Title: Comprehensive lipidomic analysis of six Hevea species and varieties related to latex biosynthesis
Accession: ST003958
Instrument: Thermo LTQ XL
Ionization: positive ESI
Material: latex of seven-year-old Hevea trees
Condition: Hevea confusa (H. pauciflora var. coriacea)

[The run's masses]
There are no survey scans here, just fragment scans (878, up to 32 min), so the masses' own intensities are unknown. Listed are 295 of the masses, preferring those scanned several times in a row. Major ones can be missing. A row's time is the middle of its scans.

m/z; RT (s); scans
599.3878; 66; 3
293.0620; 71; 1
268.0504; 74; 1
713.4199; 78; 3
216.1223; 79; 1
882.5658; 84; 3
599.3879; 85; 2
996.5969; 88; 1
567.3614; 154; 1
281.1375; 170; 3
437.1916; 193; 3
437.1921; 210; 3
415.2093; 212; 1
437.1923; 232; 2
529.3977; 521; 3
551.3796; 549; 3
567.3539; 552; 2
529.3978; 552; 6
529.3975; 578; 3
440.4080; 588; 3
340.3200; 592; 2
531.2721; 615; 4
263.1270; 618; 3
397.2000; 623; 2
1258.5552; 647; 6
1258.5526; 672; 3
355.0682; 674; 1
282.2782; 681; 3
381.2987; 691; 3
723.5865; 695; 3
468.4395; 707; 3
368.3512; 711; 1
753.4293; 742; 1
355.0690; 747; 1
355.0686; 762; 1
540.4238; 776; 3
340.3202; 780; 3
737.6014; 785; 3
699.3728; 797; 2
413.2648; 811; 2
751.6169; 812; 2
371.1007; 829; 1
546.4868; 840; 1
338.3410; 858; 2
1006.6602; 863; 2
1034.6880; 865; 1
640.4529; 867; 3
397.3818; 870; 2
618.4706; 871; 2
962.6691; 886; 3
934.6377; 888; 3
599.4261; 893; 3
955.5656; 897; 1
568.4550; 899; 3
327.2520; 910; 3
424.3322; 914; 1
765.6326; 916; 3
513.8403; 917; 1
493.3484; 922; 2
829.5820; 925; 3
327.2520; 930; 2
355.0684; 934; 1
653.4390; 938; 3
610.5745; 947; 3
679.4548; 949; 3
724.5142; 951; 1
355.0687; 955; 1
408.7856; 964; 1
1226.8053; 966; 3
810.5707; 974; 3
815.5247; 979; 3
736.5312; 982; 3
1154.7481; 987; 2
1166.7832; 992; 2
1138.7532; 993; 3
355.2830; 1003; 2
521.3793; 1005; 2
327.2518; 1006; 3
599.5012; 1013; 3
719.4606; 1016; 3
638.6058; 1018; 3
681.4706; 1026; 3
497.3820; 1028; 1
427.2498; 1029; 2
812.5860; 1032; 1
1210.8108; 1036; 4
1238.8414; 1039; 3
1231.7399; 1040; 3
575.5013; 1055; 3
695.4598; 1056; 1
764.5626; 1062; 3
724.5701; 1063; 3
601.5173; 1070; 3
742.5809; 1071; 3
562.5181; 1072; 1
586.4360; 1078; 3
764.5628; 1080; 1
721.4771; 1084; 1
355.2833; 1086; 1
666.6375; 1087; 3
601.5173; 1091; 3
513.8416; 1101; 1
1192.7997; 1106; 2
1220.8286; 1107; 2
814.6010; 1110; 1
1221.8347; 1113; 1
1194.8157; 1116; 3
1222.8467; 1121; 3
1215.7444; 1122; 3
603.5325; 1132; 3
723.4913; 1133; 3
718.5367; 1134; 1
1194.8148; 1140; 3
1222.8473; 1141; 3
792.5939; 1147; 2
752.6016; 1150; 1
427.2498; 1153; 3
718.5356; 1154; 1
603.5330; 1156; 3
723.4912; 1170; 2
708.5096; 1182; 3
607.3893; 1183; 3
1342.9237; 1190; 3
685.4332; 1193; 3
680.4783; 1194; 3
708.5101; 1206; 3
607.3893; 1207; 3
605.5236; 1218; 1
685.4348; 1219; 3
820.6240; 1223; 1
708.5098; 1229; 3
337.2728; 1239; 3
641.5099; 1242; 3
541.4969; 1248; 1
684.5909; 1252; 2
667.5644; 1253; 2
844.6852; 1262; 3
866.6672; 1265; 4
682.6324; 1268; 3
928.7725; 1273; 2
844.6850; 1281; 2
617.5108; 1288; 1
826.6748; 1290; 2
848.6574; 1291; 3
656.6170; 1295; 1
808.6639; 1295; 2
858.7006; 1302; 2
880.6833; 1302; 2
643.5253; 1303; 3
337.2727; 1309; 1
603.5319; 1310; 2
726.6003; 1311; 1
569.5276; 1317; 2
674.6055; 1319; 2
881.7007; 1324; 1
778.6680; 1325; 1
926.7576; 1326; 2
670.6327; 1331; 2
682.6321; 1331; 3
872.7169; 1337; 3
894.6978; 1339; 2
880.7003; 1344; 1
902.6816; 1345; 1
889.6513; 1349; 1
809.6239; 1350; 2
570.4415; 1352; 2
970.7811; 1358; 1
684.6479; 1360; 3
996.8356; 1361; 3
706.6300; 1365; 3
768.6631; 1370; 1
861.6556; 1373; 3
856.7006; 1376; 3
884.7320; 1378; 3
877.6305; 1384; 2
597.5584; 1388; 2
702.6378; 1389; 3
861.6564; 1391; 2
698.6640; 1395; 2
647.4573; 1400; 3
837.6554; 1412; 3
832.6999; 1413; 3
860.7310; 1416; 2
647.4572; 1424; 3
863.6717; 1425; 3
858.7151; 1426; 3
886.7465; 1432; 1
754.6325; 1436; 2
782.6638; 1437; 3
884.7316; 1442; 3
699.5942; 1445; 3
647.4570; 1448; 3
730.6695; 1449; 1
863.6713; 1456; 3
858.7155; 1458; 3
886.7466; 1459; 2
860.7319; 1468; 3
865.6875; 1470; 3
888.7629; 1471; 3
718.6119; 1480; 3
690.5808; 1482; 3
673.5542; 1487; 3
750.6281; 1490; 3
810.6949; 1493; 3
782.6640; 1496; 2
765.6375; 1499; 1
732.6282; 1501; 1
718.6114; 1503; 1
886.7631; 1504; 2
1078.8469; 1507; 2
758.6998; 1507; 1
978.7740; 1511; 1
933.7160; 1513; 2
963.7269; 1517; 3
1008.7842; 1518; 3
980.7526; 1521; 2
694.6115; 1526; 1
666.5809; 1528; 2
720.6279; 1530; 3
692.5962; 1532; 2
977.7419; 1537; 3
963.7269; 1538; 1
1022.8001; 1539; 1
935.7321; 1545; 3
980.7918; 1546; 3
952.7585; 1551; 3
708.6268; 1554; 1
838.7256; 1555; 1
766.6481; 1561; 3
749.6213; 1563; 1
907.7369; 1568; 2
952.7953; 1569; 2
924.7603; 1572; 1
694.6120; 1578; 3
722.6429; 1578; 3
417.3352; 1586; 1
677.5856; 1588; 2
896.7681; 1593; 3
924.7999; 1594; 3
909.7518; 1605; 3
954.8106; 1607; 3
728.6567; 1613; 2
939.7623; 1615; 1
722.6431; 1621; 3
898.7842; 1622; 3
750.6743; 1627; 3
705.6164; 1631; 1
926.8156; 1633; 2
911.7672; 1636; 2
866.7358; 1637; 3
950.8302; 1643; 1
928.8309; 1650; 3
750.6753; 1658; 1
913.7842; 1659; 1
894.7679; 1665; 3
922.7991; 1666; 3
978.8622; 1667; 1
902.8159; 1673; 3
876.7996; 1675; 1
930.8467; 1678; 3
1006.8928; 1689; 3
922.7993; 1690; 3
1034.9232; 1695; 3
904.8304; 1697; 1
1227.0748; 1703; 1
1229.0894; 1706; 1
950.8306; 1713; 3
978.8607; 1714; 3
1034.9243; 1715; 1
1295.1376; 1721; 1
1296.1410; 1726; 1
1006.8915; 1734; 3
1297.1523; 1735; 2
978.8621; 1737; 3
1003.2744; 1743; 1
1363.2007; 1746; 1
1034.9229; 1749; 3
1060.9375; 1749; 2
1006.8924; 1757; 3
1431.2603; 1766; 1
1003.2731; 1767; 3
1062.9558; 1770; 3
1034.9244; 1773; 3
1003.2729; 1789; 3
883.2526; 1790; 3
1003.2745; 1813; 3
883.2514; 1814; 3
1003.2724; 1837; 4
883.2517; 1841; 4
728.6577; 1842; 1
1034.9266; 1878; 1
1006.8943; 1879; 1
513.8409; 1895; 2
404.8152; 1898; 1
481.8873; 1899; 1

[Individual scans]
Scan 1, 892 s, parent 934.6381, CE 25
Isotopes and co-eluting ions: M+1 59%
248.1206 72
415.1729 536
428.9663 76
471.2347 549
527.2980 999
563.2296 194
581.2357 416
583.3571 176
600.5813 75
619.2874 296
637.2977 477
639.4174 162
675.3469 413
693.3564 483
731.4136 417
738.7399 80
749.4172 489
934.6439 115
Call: [M+NH4]+ of C56H84O10; best candidate, uncertain: CC(C)(C)c1cc(CCC(=O)OCC(CO)(COC(=O)CCc2cc(C(C)(C)C)c(O)c(C(C)(C)C)c2)COC(=O)CCc2cc(C(C)(C)C)c(O)c(C(C)(C)C)c2)cc(C(C)(C)C)c1O.
Assigned peaks:
- 415.1729 C23H27O7+
- 471.2347 C27H35O7+
- 527.2980 C31H43O7+
- 581.2357 C32H37O10+
- 637.2977 C36H45O10+
- 934.6439 C56H88NO10+ precursor
Ranked candidates for C56H84O10 [M+NH4]+:
- CC(C)(C)c1cc(CCC(=O)OCC(CO)(COC(=O)CCc2cc(C(C)(C)C)c(O)c(C(C)(C)C)c2)COC(=O)CCc2cc(C(C)(C)C)c(O)c(C(C)(C)C)c2)cc(C(C)(C)C)c1O (0.65)
- none of these (0.35)

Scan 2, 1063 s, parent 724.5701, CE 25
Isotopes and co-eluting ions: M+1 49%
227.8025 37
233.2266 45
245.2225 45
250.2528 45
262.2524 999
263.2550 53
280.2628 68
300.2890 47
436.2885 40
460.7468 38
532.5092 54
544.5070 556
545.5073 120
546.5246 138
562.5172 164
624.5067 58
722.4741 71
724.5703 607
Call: A weak lead: HexCer 36:3;O2, C42H77NO8, [M+H]+.
Assigned peaks:
- 262.2524 C18H32N+
- 280.2628 C18H34NO+
- 300.2890 C18H38NO2+
- 544.5070 C36H66NO2+
- 562.5172 C36H68NO3+
- 724.5703 C42H78NO8+ precursor

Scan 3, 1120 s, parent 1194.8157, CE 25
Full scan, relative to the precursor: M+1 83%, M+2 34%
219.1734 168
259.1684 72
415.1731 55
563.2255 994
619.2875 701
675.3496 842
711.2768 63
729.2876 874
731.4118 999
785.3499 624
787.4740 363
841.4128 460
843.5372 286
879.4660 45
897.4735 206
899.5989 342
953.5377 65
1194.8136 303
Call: Best structure, with high confidence: Antioxidant 1010, CC(C)(C)c1cc(CCC(=O)OCC(COC(=O)CCc2cc(C(C)(C)C)c(O)c(C(C)(C)C)c2)(COC(=O)CCc2cc(C(C)(C)C)c(O)c(C(C)(C)C)c2)COC(=O)CCc2cc(C(C)(C)C)c(O)c(C(C)(C)C)c2)cc(C(C)(C)C)c1O (C73H108O12, [M+NH4]+).
Assigned peaks:
- 219.1734 C15H23O+ from *Cc1cc(C(C)(C)C)c(O)c(C(C)(C)C)c1
- 259.1684 C17H23O2+
- 415.1731 C23H27O7+
- 675.3496 C40H51O9+
- 729.2876 C41H45O12+
- 731.4118 C44H59O9+
- 785.3499 C45H53O12+
- 787.4740 C48H67O9+
- 841.4128 C49H61O12+
- 843.5372 C52H75O9+
- 897.4735 C53H69O12+
- 899.5989 C56H83O9+
- 953.5377 C57H77O12+
- 1194.8136 C73H112NO12+ precursor

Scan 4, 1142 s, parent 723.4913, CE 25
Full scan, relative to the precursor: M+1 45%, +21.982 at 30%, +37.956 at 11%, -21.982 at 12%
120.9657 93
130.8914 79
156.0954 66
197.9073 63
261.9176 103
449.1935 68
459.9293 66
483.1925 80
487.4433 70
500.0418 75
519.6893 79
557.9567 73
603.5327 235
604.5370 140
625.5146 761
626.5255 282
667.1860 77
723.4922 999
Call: Probably PA 36:2, C39H73O8P, as [M+Na]+.

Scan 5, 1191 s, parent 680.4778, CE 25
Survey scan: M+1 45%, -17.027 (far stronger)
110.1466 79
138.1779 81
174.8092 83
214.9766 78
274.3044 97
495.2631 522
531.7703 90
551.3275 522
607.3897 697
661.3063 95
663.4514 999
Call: Likely Tris(2,4-di-tert-butylphenyl)phosphate, CC(C)(C)c1ccc(OP(=O)(Oc2ccc(C(C)(C)C)cc2C(C)(C)C)Oc2ccc(C(C)(C)C)cc2C(C)(C)C)c(C(C)(C)C)c1 (C42H63O4P, [M+NH4]+). Class: Organic phosphoric acids and derivatives.
Assigned peaks:
- 495.2631 C30H40O4P+
- 607.3897 C38H56O4P+
- 663.4514 C42H64O4P+
Ranked candidates for C42H63O4P [M+NH4]+:
- Tris(2,4-di-tert-butylphenyl)phosphate, CC(C)(C)c1ccc(OP(=O)(Oc2ccc(C(C)(C)C)cc2C(C)(C)C)Oc2ccc(C(C)(C)C)cc2C(C)(C)C)c(C(C)(C)C)c1 (0.71)
- tris(3,5-ditert-butylphenyl) phosphate, CC(C)(C)c1cc(OP(=O)(Oc2cc(C(C)(C)C)cc(C(C)(C)C)c2)Oc2cc(C(C)(C)C)cc(C(C)(C)C)c2)cc(C(C)(C)C)c1 (0.04)
- none of these (0.25)

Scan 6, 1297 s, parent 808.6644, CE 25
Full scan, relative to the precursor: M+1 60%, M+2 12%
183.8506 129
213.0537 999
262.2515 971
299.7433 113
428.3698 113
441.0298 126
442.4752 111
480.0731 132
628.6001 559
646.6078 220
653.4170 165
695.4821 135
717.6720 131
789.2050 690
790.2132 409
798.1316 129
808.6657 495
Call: A weak lead: HexCer 42:3;O2, C48H89NO8, [M+H]+.
Assigned peaks:
- 213.0537 C13H9O3+
- 262.2515 C18H32N+
- 628.6001 C42H78NO2+
- 717.6720 C47H89O4+
- 808.6657 C48H90NO8+ precursor

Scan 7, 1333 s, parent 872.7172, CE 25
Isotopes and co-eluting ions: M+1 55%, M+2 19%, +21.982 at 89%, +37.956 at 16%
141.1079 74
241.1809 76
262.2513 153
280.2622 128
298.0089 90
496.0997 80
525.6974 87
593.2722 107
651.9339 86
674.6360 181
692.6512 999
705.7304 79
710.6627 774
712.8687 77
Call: Lipid HexCer 44:1;O4 (C50H97NO10, [M+H]+); chains and positions are not fixed.
Assigned peaks:
- 262.2513 C18H32N+
- 280.2622 C18H34NO+
- 692.6512 C44H86NO4+
- 710.6627 C44H88NO5+

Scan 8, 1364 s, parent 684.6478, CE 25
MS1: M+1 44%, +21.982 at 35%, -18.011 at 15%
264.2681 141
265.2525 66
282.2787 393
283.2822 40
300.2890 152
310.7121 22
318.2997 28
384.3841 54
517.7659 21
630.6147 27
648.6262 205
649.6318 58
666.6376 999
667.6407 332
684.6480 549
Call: A weak lead: Cer 42:0;O4, C42H85NO5, [M+H]+.
Assigned peaks:
- 264.2681 C18H34N+
- 300.2890 C18H38NO2+
- 648.6262 C42H82NO3+
- 666.6376 C42H84NO4+
- 684.6480 C42H86NO5+ precursor

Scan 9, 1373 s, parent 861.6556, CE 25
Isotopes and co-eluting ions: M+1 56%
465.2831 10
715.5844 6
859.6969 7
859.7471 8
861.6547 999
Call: [M+Na]+ of C53H90O7; a weak lead is CCCCCCC=CCC=CCCCCCCC(=O)OCC1OC(OC2CCC3(C)C(=CCC4C3CCC3(C)C(C(C)CCC(CC)C(C)C)CCC43)C2)C(O)C(O)C1O or something close to it. This ion alone may not settle the call.
Assigned peaks:
- 465.2831 C26H41O7+
- 715.5844 C45H79O6+
- 861.6547 C53H90NaO7+ precursor

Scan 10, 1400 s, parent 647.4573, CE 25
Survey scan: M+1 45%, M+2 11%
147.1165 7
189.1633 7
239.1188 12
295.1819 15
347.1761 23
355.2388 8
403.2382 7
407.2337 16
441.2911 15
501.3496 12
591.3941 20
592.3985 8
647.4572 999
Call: Likely formula C42H63O3P ([M+H]+, ion C42H64O3P+).
Assigned peaks:
- 147.1165 C11H15+
- 189.1633 C14H21+
- 347.1761 C20H28O3P+
- 355.2388 C20H36O3P+
- 403.2382 C24H36O3P+
- 591.3941 C38H56O3P+
- 647.4572 C42H64O3P+ precursor

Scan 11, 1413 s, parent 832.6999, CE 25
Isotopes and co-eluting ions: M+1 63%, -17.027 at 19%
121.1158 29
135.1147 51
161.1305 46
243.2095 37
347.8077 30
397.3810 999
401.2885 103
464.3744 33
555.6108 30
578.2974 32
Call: [M+NH4]+ of C51H90O7: Sitoindoside I, CCCCCCCCCCCCCCCC(=O)OCC1OC(OC2CCC3(C)C(=CCC4C3CCC3(C)C(C(C)CCC(CC)C(C)C)CCC43)C2)C(O)C(O)C1O, or an isomer much like it. Class: Steroids and steroid derivatives.
Assigned peaks:
- 397.3810 C29H49+
- 401.2885 C22H41O6+
Ranked candidates for C51H90O7 [M+NH4]+:
- Sitoindoside I, CCCCCCCCCCCCCCCC(=O)OCC1OC(OC2CCC3(C)C(=CCC4C3CCC3(C)C(C(C)CCC(CC)C(C)C)CCC43)C2)C(O)C(O)C1O (0.15)
- CCC(CCC(C)C1CCC2C3CC=C4CC(OC5OC(COC(=O)CCCCCCCCCCCCC(C)C)C(O)C(O)C5O)CCC4(C)C3CCC12C)C(C)C (0.07)
- CCCCCCCCCCCCCCCC(=O)OC1C(CO)OC(OC2CCC3(C)C(=CCC4C3CCC3(C)C(C(C)CCC(CC)C(C)C)CCC43)C2)C(O)C1O (0.04)
- CCCCCCCCCCCCCCCC(=O)OC1C(O)C(CO)OC(OC2CCC3(C)C(=CCC4C3CCC3(C)C(C(C)CCC(CC)C(C)C)CCC43)C2)C1O (0.03)
- none of these (0.71)

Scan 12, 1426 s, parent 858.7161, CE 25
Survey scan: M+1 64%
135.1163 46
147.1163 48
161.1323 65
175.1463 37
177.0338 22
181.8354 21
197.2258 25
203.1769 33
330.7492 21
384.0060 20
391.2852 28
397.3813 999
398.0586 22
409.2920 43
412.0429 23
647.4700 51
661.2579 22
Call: [M+NH4]+ of C53H92O7: Sitoindoside II, CCCCCCCCC=CCCCCCCCC(=O)OCC1OC(OC2CCC3(C)C(=CCC4C3CCC3(C)C(C(C)CCC(CC)C(C)C)CCC43)C2)C(O)C(O)C1O, or an isomer much like it. Class: Steroids and steroid derivatives.
Assigned peaks:
- 135.1163 C10H15+
- 147.1163 C11H15+
- 161.1323 C12H17+
- 397.3813 C29H49+
- 409.2920 C24H41O5+
Ranked candidates for C53H92O7 [M+NH4]+:
- Sitoindoside II, CCCCCCCCC=CCCCCCCCC(=O)OCC1OC(OC2CCC3(C)C(=CCC4C3CCC3(C)C(C(C)CCC(CC)C(C)C)CCC43)C2)C(O)C(O)C1O (0.45)
- none of these (0.55)

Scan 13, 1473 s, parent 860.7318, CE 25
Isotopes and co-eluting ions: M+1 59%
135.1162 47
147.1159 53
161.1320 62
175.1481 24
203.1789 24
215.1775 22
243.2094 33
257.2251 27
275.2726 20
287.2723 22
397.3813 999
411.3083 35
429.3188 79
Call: [M+NH4]+ of C53H94O7; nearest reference CCCCCCCCCCCCCCCCCC(=O)OCC1OC(OC2CCC3(C)C(=CCC4C3CCC3(C)C(C(C)CCC(CC)C(C)C)CCC43)C2)C(O)C(O)C1O, or a close isomer. Chain isomers are possible.
Assigned peaks:
- 135.1162 C10H15+
- 147.1159 C11H15+
- 161.1320 C12H17+
- 175.1481 C13H19+
- 203.1789 C15H23+
- 215.1775 C16H23+
- 243.2094 C18H27+
- 257.2251 C19H29+
- 287.2723 C21H35+
- 397.3813 C29H49+
- 429.3188 C24H45O6+

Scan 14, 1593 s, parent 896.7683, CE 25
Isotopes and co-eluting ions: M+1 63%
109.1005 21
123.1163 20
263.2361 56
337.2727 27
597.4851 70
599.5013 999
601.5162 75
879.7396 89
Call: Level 3: TG 54:6 | C57H98O6 | [M+NH4]+.
Assigned peaks:
- 263.2361 C18H31O+
- 597.4851 C39H65O4+
- 599.5013 C39H67O4+
- 601.5162 C39H69O4+
- 879.7396 C57H99O6+

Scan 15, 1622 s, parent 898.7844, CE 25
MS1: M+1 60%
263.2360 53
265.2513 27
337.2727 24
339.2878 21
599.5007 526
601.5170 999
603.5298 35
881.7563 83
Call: Level 3: TG 54:5 | C57H100O6 | [M+NH4]+.
Assigned peaks:
- 263.2360 C18H31O+
- 599.5007 C39H67O4+
- 601.5170 C39H69O4+
- 881.7563 C57H101O6+

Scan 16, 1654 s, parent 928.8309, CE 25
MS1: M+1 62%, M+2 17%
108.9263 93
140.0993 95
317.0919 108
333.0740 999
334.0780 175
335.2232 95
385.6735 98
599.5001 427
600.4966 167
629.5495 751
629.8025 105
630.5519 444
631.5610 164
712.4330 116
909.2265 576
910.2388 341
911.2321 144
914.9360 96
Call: Lipid: TG 56:4 (C59H106O6, [M+NH4]+).
Assigned peaks:
- 599.5001 C39H67O4+
- 600.4966 C38H66NO4+
- 631.5610 C41H75O4+

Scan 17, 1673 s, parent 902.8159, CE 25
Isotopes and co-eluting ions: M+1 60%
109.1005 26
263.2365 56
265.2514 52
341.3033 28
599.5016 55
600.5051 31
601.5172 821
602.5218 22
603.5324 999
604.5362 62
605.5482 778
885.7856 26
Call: [M+NH4]+ of TG 54:3, C57H104O6 (rule-based lipid annotation).
Assigned peaks:
- 263.2365 C18H31O+
- 265.2514 C18H33O+
- 601.5172 C39H69O4+
- 603.5324 C39H71O4+
- 605.5482 C39H73O4+

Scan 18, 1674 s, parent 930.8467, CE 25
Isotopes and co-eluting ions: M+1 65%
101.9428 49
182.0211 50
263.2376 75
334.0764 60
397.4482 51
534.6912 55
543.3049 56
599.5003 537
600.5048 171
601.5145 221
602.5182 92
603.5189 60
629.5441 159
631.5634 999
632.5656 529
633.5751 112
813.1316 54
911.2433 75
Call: Lipid: TG 56:3 (C59H108O6, [M+NH4]+).
Assigned peaks:
- 601.5145 C39H69O4+
- 631.5634 C41H75O4+

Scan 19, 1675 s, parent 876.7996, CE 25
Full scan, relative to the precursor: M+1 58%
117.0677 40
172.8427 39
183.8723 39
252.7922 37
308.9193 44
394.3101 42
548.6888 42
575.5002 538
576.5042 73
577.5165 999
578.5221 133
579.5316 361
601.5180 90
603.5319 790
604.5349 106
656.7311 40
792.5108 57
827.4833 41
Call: Level 3: TG 52:2 | C55H102O6 | [M+NH4]+.
Assigned peaks:
- 575.5002 C37H67O4+
- 577.5165 C37H69O4+
- 579.5316 C37H71O4+
- 603.5319 C39H71O4+

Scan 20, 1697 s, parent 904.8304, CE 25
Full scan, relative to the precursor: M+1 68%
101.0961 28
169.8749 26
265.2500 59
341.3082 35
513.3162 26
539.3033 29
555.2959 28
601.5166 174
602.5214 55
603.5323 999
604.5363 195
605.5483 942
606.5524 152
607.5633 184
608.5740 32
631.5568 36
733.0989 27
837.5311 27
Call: triacylglycerol; TG 54:2; C57H106O6; [M+NH4]+.
Assigned peaks:
- 603.5323 C39H71O4+
- 605.5483 C39H73O4+
- 607.5633 C39H75O4+

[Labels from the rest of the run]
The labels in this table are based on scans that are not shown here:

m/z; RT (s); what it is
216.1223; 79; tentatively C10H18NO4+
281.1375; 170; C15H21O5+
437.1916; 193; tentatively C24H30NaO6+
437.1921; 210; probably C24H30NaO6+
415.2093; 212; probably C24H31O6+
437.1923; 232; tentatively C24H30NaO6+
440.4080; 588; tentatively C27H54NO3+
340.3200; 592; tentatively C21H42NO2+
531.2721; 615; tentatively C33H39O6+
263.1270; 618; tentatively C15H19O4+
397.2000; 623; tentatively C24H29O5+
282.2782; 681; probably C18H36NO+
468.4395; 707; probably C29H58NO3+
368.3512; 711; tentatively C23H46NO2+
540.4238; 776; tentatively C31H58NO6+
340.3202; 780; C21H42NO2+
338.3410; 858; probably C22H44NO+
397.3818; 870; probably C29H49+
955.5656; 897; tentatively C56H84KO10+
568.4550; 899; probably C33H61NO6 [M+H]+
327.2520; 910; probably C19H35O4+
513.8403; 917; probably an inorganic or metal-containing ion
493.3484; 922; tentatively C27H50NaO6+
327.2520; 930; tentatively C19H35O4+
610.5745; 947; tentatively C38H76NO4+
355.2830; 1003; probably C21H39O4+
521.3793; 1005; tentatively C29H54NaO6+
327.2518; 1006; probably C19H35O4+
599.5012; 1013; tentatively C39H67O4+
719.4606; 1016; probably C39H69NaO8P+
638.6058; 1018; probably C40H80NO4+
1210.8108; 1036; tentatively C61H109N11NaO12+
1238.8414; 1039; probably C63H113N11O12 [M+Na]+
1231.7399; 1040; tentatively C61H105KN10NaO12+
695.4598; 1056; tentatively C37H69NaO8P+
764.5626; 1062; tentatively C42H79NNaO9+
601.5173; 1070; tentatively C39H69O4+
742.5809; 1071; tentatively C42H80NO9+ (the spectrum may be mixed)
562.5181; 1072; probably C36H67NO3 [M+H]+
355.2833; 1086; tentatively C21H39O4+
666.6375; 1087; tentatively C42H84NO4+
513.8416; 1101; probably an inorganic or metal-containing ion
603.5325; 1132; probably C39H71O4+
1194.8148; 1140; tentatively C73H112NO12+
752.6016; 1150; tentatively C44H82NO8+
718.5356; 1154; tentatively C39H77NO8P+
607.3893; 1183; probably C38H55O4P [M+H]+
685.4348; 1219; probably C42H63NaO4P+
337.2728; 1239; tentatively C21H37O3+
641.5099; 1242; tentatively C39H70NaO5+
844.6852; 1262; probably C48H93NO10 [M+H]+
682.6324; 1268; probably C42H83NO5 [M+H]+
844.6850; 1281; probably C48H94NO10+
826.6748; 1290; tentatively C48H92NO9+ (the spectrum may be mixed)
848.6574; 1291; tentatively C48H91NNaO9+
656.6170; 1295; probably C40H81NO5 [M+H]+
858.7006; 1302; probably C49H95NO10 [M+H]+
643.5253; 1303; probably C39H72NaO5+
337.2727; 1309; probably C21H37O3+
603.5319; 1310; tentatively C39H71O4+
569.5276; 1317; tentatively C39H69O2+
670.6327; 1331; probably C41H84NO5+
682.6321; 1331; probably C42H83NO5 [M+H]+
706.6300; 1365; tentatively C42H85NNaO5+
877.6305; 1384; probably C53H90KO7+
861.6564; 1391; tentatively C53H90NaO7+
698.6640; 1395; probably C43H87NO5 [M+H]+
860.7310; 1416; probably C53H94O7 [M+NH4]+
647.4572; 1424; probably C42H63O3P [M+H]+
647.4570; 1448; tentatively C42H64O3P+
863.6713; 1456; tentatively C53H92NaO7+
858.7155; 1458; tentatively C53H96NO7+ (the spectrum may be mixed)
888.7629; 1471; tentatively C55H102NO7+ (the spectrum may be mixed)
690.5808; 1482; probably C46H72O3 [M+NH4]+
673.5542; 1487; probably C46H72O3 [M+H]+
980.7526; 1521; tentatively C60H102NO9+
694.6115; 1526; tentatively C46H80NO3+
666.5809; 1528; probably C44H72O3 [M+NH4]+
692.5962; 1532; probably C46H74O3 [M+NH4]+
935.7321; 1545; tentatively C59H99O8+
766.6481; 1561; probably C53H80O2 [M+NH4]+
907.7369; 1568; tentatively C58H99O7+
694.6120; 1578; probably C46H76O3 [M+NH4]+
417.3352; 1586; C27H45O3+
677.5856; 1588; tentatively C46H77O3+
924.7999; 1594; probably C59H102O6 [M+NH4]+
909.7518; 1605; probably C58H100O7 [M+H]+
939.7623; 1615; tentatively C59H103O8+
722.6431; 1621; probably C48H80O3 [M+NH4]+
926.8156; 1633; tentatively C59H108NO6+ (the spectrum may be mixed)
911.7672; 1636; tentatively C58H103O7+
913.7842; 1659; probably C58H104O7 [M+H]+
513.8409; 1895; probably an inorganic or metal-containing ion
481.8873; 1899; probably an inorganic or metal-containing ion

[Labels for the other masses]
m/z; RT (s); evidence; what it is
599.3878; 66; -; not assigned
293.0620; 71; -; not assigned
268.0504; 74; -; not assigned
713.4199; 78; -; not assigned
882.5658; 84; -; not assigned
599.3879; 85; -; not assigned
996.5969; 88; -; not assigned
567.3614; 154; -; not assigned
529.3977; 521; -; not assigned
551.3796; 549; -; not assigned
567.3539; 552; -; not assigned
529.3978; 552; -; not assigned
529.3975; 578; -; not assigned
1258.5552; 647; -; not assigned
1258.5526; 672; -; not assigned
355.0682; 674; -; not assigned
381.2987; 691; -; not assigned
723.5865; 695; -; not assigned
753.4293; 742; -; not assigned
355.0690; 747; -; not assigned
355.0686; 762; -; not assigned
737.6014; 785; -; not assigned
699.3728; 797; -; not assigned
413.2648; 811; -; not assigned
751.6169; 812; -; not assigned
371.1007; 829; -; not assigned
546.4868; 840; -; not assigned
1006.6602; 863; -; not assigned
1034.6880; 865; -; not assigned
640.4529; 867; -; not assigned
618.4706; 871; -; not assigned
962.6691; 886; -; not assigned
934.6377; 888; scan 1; tentatively CC(C)(C)c1cc(CCC(=O)OCC(CO)(COC(=O)CCc2cc(C(C)(C)C)c(O)c(C(C)(C)C)c2)COC(=O)CCc2cc(C(C)(C)C)c(O)c(C(C)(C)C)c2)cc(C(C)(C)C)c1O, C56H84O10 [M+NH4]+, usually a lab contaminant
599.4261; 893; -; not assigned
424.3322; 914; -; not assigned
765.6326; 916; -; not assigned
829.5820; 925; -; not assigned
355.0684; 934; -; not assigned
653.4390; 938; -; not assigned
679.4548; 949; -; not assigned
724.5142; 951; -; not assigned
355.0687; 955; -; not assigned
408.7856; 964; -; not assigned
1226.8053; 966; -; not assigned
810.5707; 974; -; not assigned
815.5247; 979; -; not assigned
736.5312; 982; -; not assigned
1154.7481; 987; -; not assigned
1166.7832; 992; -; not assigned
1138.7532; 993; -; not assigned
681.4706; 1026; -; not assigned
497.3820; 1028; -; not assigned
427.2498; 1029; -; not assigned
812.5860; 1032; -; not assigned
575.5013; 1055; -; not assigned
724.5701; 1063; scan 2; tentatively HexCer 36:3;O2, C42H77NO8 [M+H]+
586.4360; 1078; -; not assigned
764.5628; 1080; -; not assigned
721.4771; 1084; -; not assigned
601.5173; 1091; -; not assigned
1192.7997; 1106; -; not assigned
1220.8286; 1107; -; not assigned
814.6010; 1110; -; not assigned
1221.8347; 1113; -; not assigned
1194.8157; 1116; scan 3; Antioxidant 1010, C73H108O12 [M+NH4]+, usually a lab contaminant
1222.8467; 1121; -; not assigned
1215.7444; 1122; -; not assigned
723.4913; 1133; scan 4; likely PA 36:2, C39H73O8P [M+Na]+
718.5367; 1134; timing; probably [M+NH4]+ of the molecule that gives 723.4913 (likely PA 36:2)
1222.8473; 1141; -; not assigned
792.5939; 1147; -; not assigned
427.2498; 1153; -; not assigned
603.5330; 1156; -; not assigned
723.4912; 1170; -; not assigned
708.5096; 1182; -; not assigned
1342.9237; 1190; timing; probably [2M+NH4]+ of the molecule that gives 680.4783 (likely Tris(2,4-di-tert-butylphenyl)phosphate), usually a lab contaminant
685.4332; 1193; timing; probably [M+Na]+ of the molecule that gives 680.4783 (likely Tris(2,4-di-tert-butylphenyl)phosphate), usually a lab contaminant
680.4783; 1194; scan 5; likely Tris(2,4-di-tert-butylphenyl)phosphate, C42H63O4P [M+NH4]+, usually a lab contaminant
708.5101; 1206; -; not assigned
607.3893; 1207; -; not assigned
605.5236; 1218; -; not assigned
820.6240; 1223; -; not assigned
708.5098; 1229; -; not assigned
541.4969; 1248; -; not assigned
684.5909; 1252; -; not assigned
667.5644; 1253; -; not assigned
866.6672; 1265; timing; probably [M+Na]+ of the molecule that gives 844.6852 (C48H93NO10)
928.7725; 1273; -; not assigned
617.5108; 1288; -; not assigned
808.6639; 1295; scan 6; tentatively HexCer 42:3;O2, C48H89NO8 [M+H]+
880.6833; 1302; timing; probably [M+Na]+ of the molecule that gives 858.7006 (C49H95NO10)
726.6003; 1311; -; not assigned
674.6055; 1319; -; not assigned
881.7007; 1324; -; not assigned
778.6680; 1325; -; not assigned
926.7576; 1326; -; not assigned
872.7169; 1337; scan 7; HexCer 44:1;O4, C50H97NO10 [M+H]+
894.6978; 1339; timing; probably [M+Na]+ of the molecule that gives 872.7169 (HexCer 44:1;O4)
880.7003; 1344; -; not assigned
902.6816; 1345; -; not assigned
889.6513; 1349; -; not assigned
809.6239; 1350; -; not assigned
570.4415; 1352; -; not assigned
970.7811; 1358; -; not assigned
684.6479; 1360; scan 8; tentatively Cer 42:0;O4, C42H85NO5 [M+H]+
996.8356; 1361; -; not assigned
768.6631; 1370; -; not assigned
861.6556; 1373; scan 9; tentatively CCCCCCC=CCC=CCCCCCCC(=O)OCC1OC(OC2CCC3(C)C(=CCC4C3CCC3(C)C(C(C)CCC(CC)C(C)C)CCC43)C2)C(O)C(O)C1O or an isomer, C53H90O7 [M+Na]+
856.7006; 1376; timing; probably [M+NH4]+ of the molecule that gives 861.6556 (C53H90O7)
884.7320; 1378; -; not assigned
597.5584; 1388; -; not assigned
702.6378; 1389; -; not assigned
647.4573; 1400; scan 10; probably C42H63O3P [M+H]+
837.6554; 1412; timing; probably [M+Na]+ of the molecule that gives 832.6999 (Sitoindoside I or an isomer)
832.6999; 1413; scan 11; Sitoindoside I or an isomer, C51H90O7 [M+NH4]+
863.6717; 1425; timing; probably [M+Na]+ of the molecule that gives 858.7151 (Sitoindoside II or an isomer)
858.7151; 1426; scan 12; Sitoindoside II or an isomer, C53H92O7 [M+NH4]+
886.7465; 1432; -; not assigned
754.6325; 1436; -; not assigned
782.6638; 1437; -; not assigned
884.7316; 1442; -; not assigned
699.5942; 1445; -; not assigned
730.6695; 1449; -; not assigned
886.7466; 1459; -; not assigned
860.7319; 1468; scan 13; tentatively CCCCCCCCCCCCCCCCCC(=O)OCC1OC(OC2CCC3(C)C(=CCC4C3CCC3(C)C(C(C)CCC(CC)C(C)C)CCC43)C2)C(O)C(O)C1O or an isomer, C53H94O7 [M+NH4]+
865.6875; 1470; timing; probably [M+Na]+ of the molecule that gives 860.7319 (C53H94O7)
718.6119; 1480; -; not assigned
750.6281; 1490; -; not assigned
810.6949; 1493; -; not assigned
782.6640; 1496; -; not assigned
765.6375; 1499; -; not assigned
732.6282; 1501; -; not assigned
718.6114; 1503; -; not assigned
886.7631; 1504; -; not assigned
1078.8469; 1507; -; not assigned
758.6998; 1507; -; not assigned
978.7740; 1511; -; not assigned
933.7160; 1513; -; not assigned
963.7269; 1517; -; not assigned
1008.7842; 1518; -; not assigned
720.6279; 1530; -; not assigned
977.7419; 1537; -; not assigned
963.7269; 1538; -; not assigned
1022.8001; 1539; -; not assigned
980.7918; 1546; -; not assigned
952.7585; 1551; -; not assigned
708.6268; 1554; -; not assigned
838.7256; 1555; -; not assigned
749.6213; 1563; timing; probably [M+H]+ of the molecule that gives 766.6481 (C53H80O2)
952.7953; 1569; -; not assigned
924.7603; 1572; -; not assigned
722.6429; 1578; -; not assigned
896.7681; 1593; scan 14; TG 54:6, C57H98O6 [M+NH4]+
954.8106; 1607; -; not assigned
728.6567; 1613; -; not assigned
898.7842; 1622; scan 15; TG 54:5, C57H100O6 [M+NH4]+
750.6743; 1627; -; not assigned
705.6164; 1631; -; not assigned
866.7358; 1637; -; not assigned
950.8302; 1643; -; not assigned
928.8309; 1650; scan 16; TG 56:4, C59H106O6 [M+NH4]+
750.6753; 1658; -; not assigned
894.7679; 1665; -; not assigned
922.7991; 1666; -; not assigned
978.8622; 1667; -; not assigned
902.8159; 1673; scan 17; TG 54:3, C57H104O6 [M+NH4]+
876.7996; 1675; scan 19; TG 52:2, C55H102O6 [M+NH4]+
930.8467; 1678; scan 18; TG 56:3, C59H108O6 [M+NH4]+
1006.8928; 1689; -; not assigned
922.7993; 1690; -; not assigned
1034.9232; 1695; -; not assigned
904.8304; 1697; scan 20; TG 54:2, C57H106O6 [M+NH4]+
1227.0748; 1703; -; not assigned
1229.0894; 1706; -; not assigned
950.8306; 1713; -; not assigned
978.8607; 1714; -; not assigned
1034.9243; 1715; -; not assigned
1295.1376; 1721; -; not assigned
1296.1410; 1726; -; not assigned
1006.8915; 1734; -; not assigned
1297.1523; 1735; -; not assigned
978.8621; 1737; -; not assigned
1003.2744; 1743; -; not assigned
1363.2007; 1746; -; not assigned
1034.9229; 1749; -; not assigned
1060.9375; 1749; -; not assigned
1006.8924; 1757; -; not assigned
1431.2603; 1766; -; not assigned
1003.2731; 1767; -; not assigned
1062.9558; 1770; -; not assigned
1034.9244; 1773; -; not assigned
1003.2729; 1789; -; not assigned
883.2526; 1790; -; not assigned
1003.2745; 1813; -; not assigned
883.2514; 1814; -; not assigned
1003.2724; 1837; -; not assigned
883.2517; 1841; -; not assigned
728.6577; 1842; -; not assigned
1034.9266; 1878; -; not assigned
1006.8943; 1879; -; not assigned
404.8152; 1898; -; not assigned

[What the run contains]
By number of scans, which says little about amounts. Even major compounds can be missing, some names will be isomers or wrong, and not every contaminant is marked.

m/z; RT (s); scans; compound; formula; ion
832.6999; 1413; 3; Sitoindoside I or an isomer; C51H90O7; [M+NH4]+
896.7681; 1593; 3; TG 54:6; C57H98O6; [M+NH4]+
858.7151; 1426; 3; Sitoindoside II or an isomer; C53H92O7; [M+NH4]+
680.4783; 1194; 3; likely Tris(2,4-di-tert-butylphenyl)phosphate, usually a lab contaminant; C42H63O4P; [M+NH4]+
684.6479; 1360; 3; tentatively Cer 42:0;O4; C42H85NO5; [M+H]+
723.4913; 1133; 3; likely PA 36:2; C39H73O8P; [M+Na]+
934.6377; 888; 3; tentatively CC(C)(C)c1cc(CCC(=O)OCC(CO)(COC(=O)CCc2cc(C(C)(C)C)c(O)c(C(C)(C)C)c2)COC(=O)CCc2cc(C(C)(C)C)c(O)c(C(C)(C)C)c2)cc(C(C)(C)C)c1O, usually a lab contaminant; C56H84O10; [M+NH4]+
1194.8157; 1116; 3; Antioxidant 1010, usually a lab contaminant; C73H108O12; [M+NH4]+
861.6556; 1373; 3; tentatively CCCCCCC=CCC=CCCCCCCC(=O)OCC1OC(OC2CCC3(C)C(=CCC4C3CCC3(C)C(C(C)CCC(CC)C(C)C)CCC43)C2)C(O)C(O)C1O or an isomer; C53H90O7; [M+Na]+
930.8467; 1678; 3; TG 56:3; C59H108O6; [M+NH4]+
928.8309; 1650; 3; TG 56:4; C59H106O6; [M+NH4]+
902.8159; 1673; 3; TG 54:3; C57H104O6; [M+NH4]+
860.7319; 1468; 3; tentatively CCCCCCCCCCCCCCCCCC(=O)OCC1OC(OC2CCC3(C)C(=CCC4C3CCC3(C)C(C(C)CCC(CC)C(C)C)CCC43)C2)C(O)C(O)C1O or an isomer; C53H94O7; [M+NH4]+
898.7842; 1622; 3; TG 54:5; C57H100O6; [M+NH4]+
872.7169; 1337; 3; HexCer 44:1;O4; C50H97NO10; [M+H]+
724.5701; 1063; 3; tentatively HexCer 36:3;O2; C42H77NO8; [M+H]+
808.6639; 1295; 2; tentatively HexCer 42:3;O2; C48H89NO8; [M+H]+
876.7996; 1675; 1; TG 52:2; C55H102O6; [M+NH4]+
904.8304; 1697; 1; TG 54:2; C57H106O6; [M+NH4]+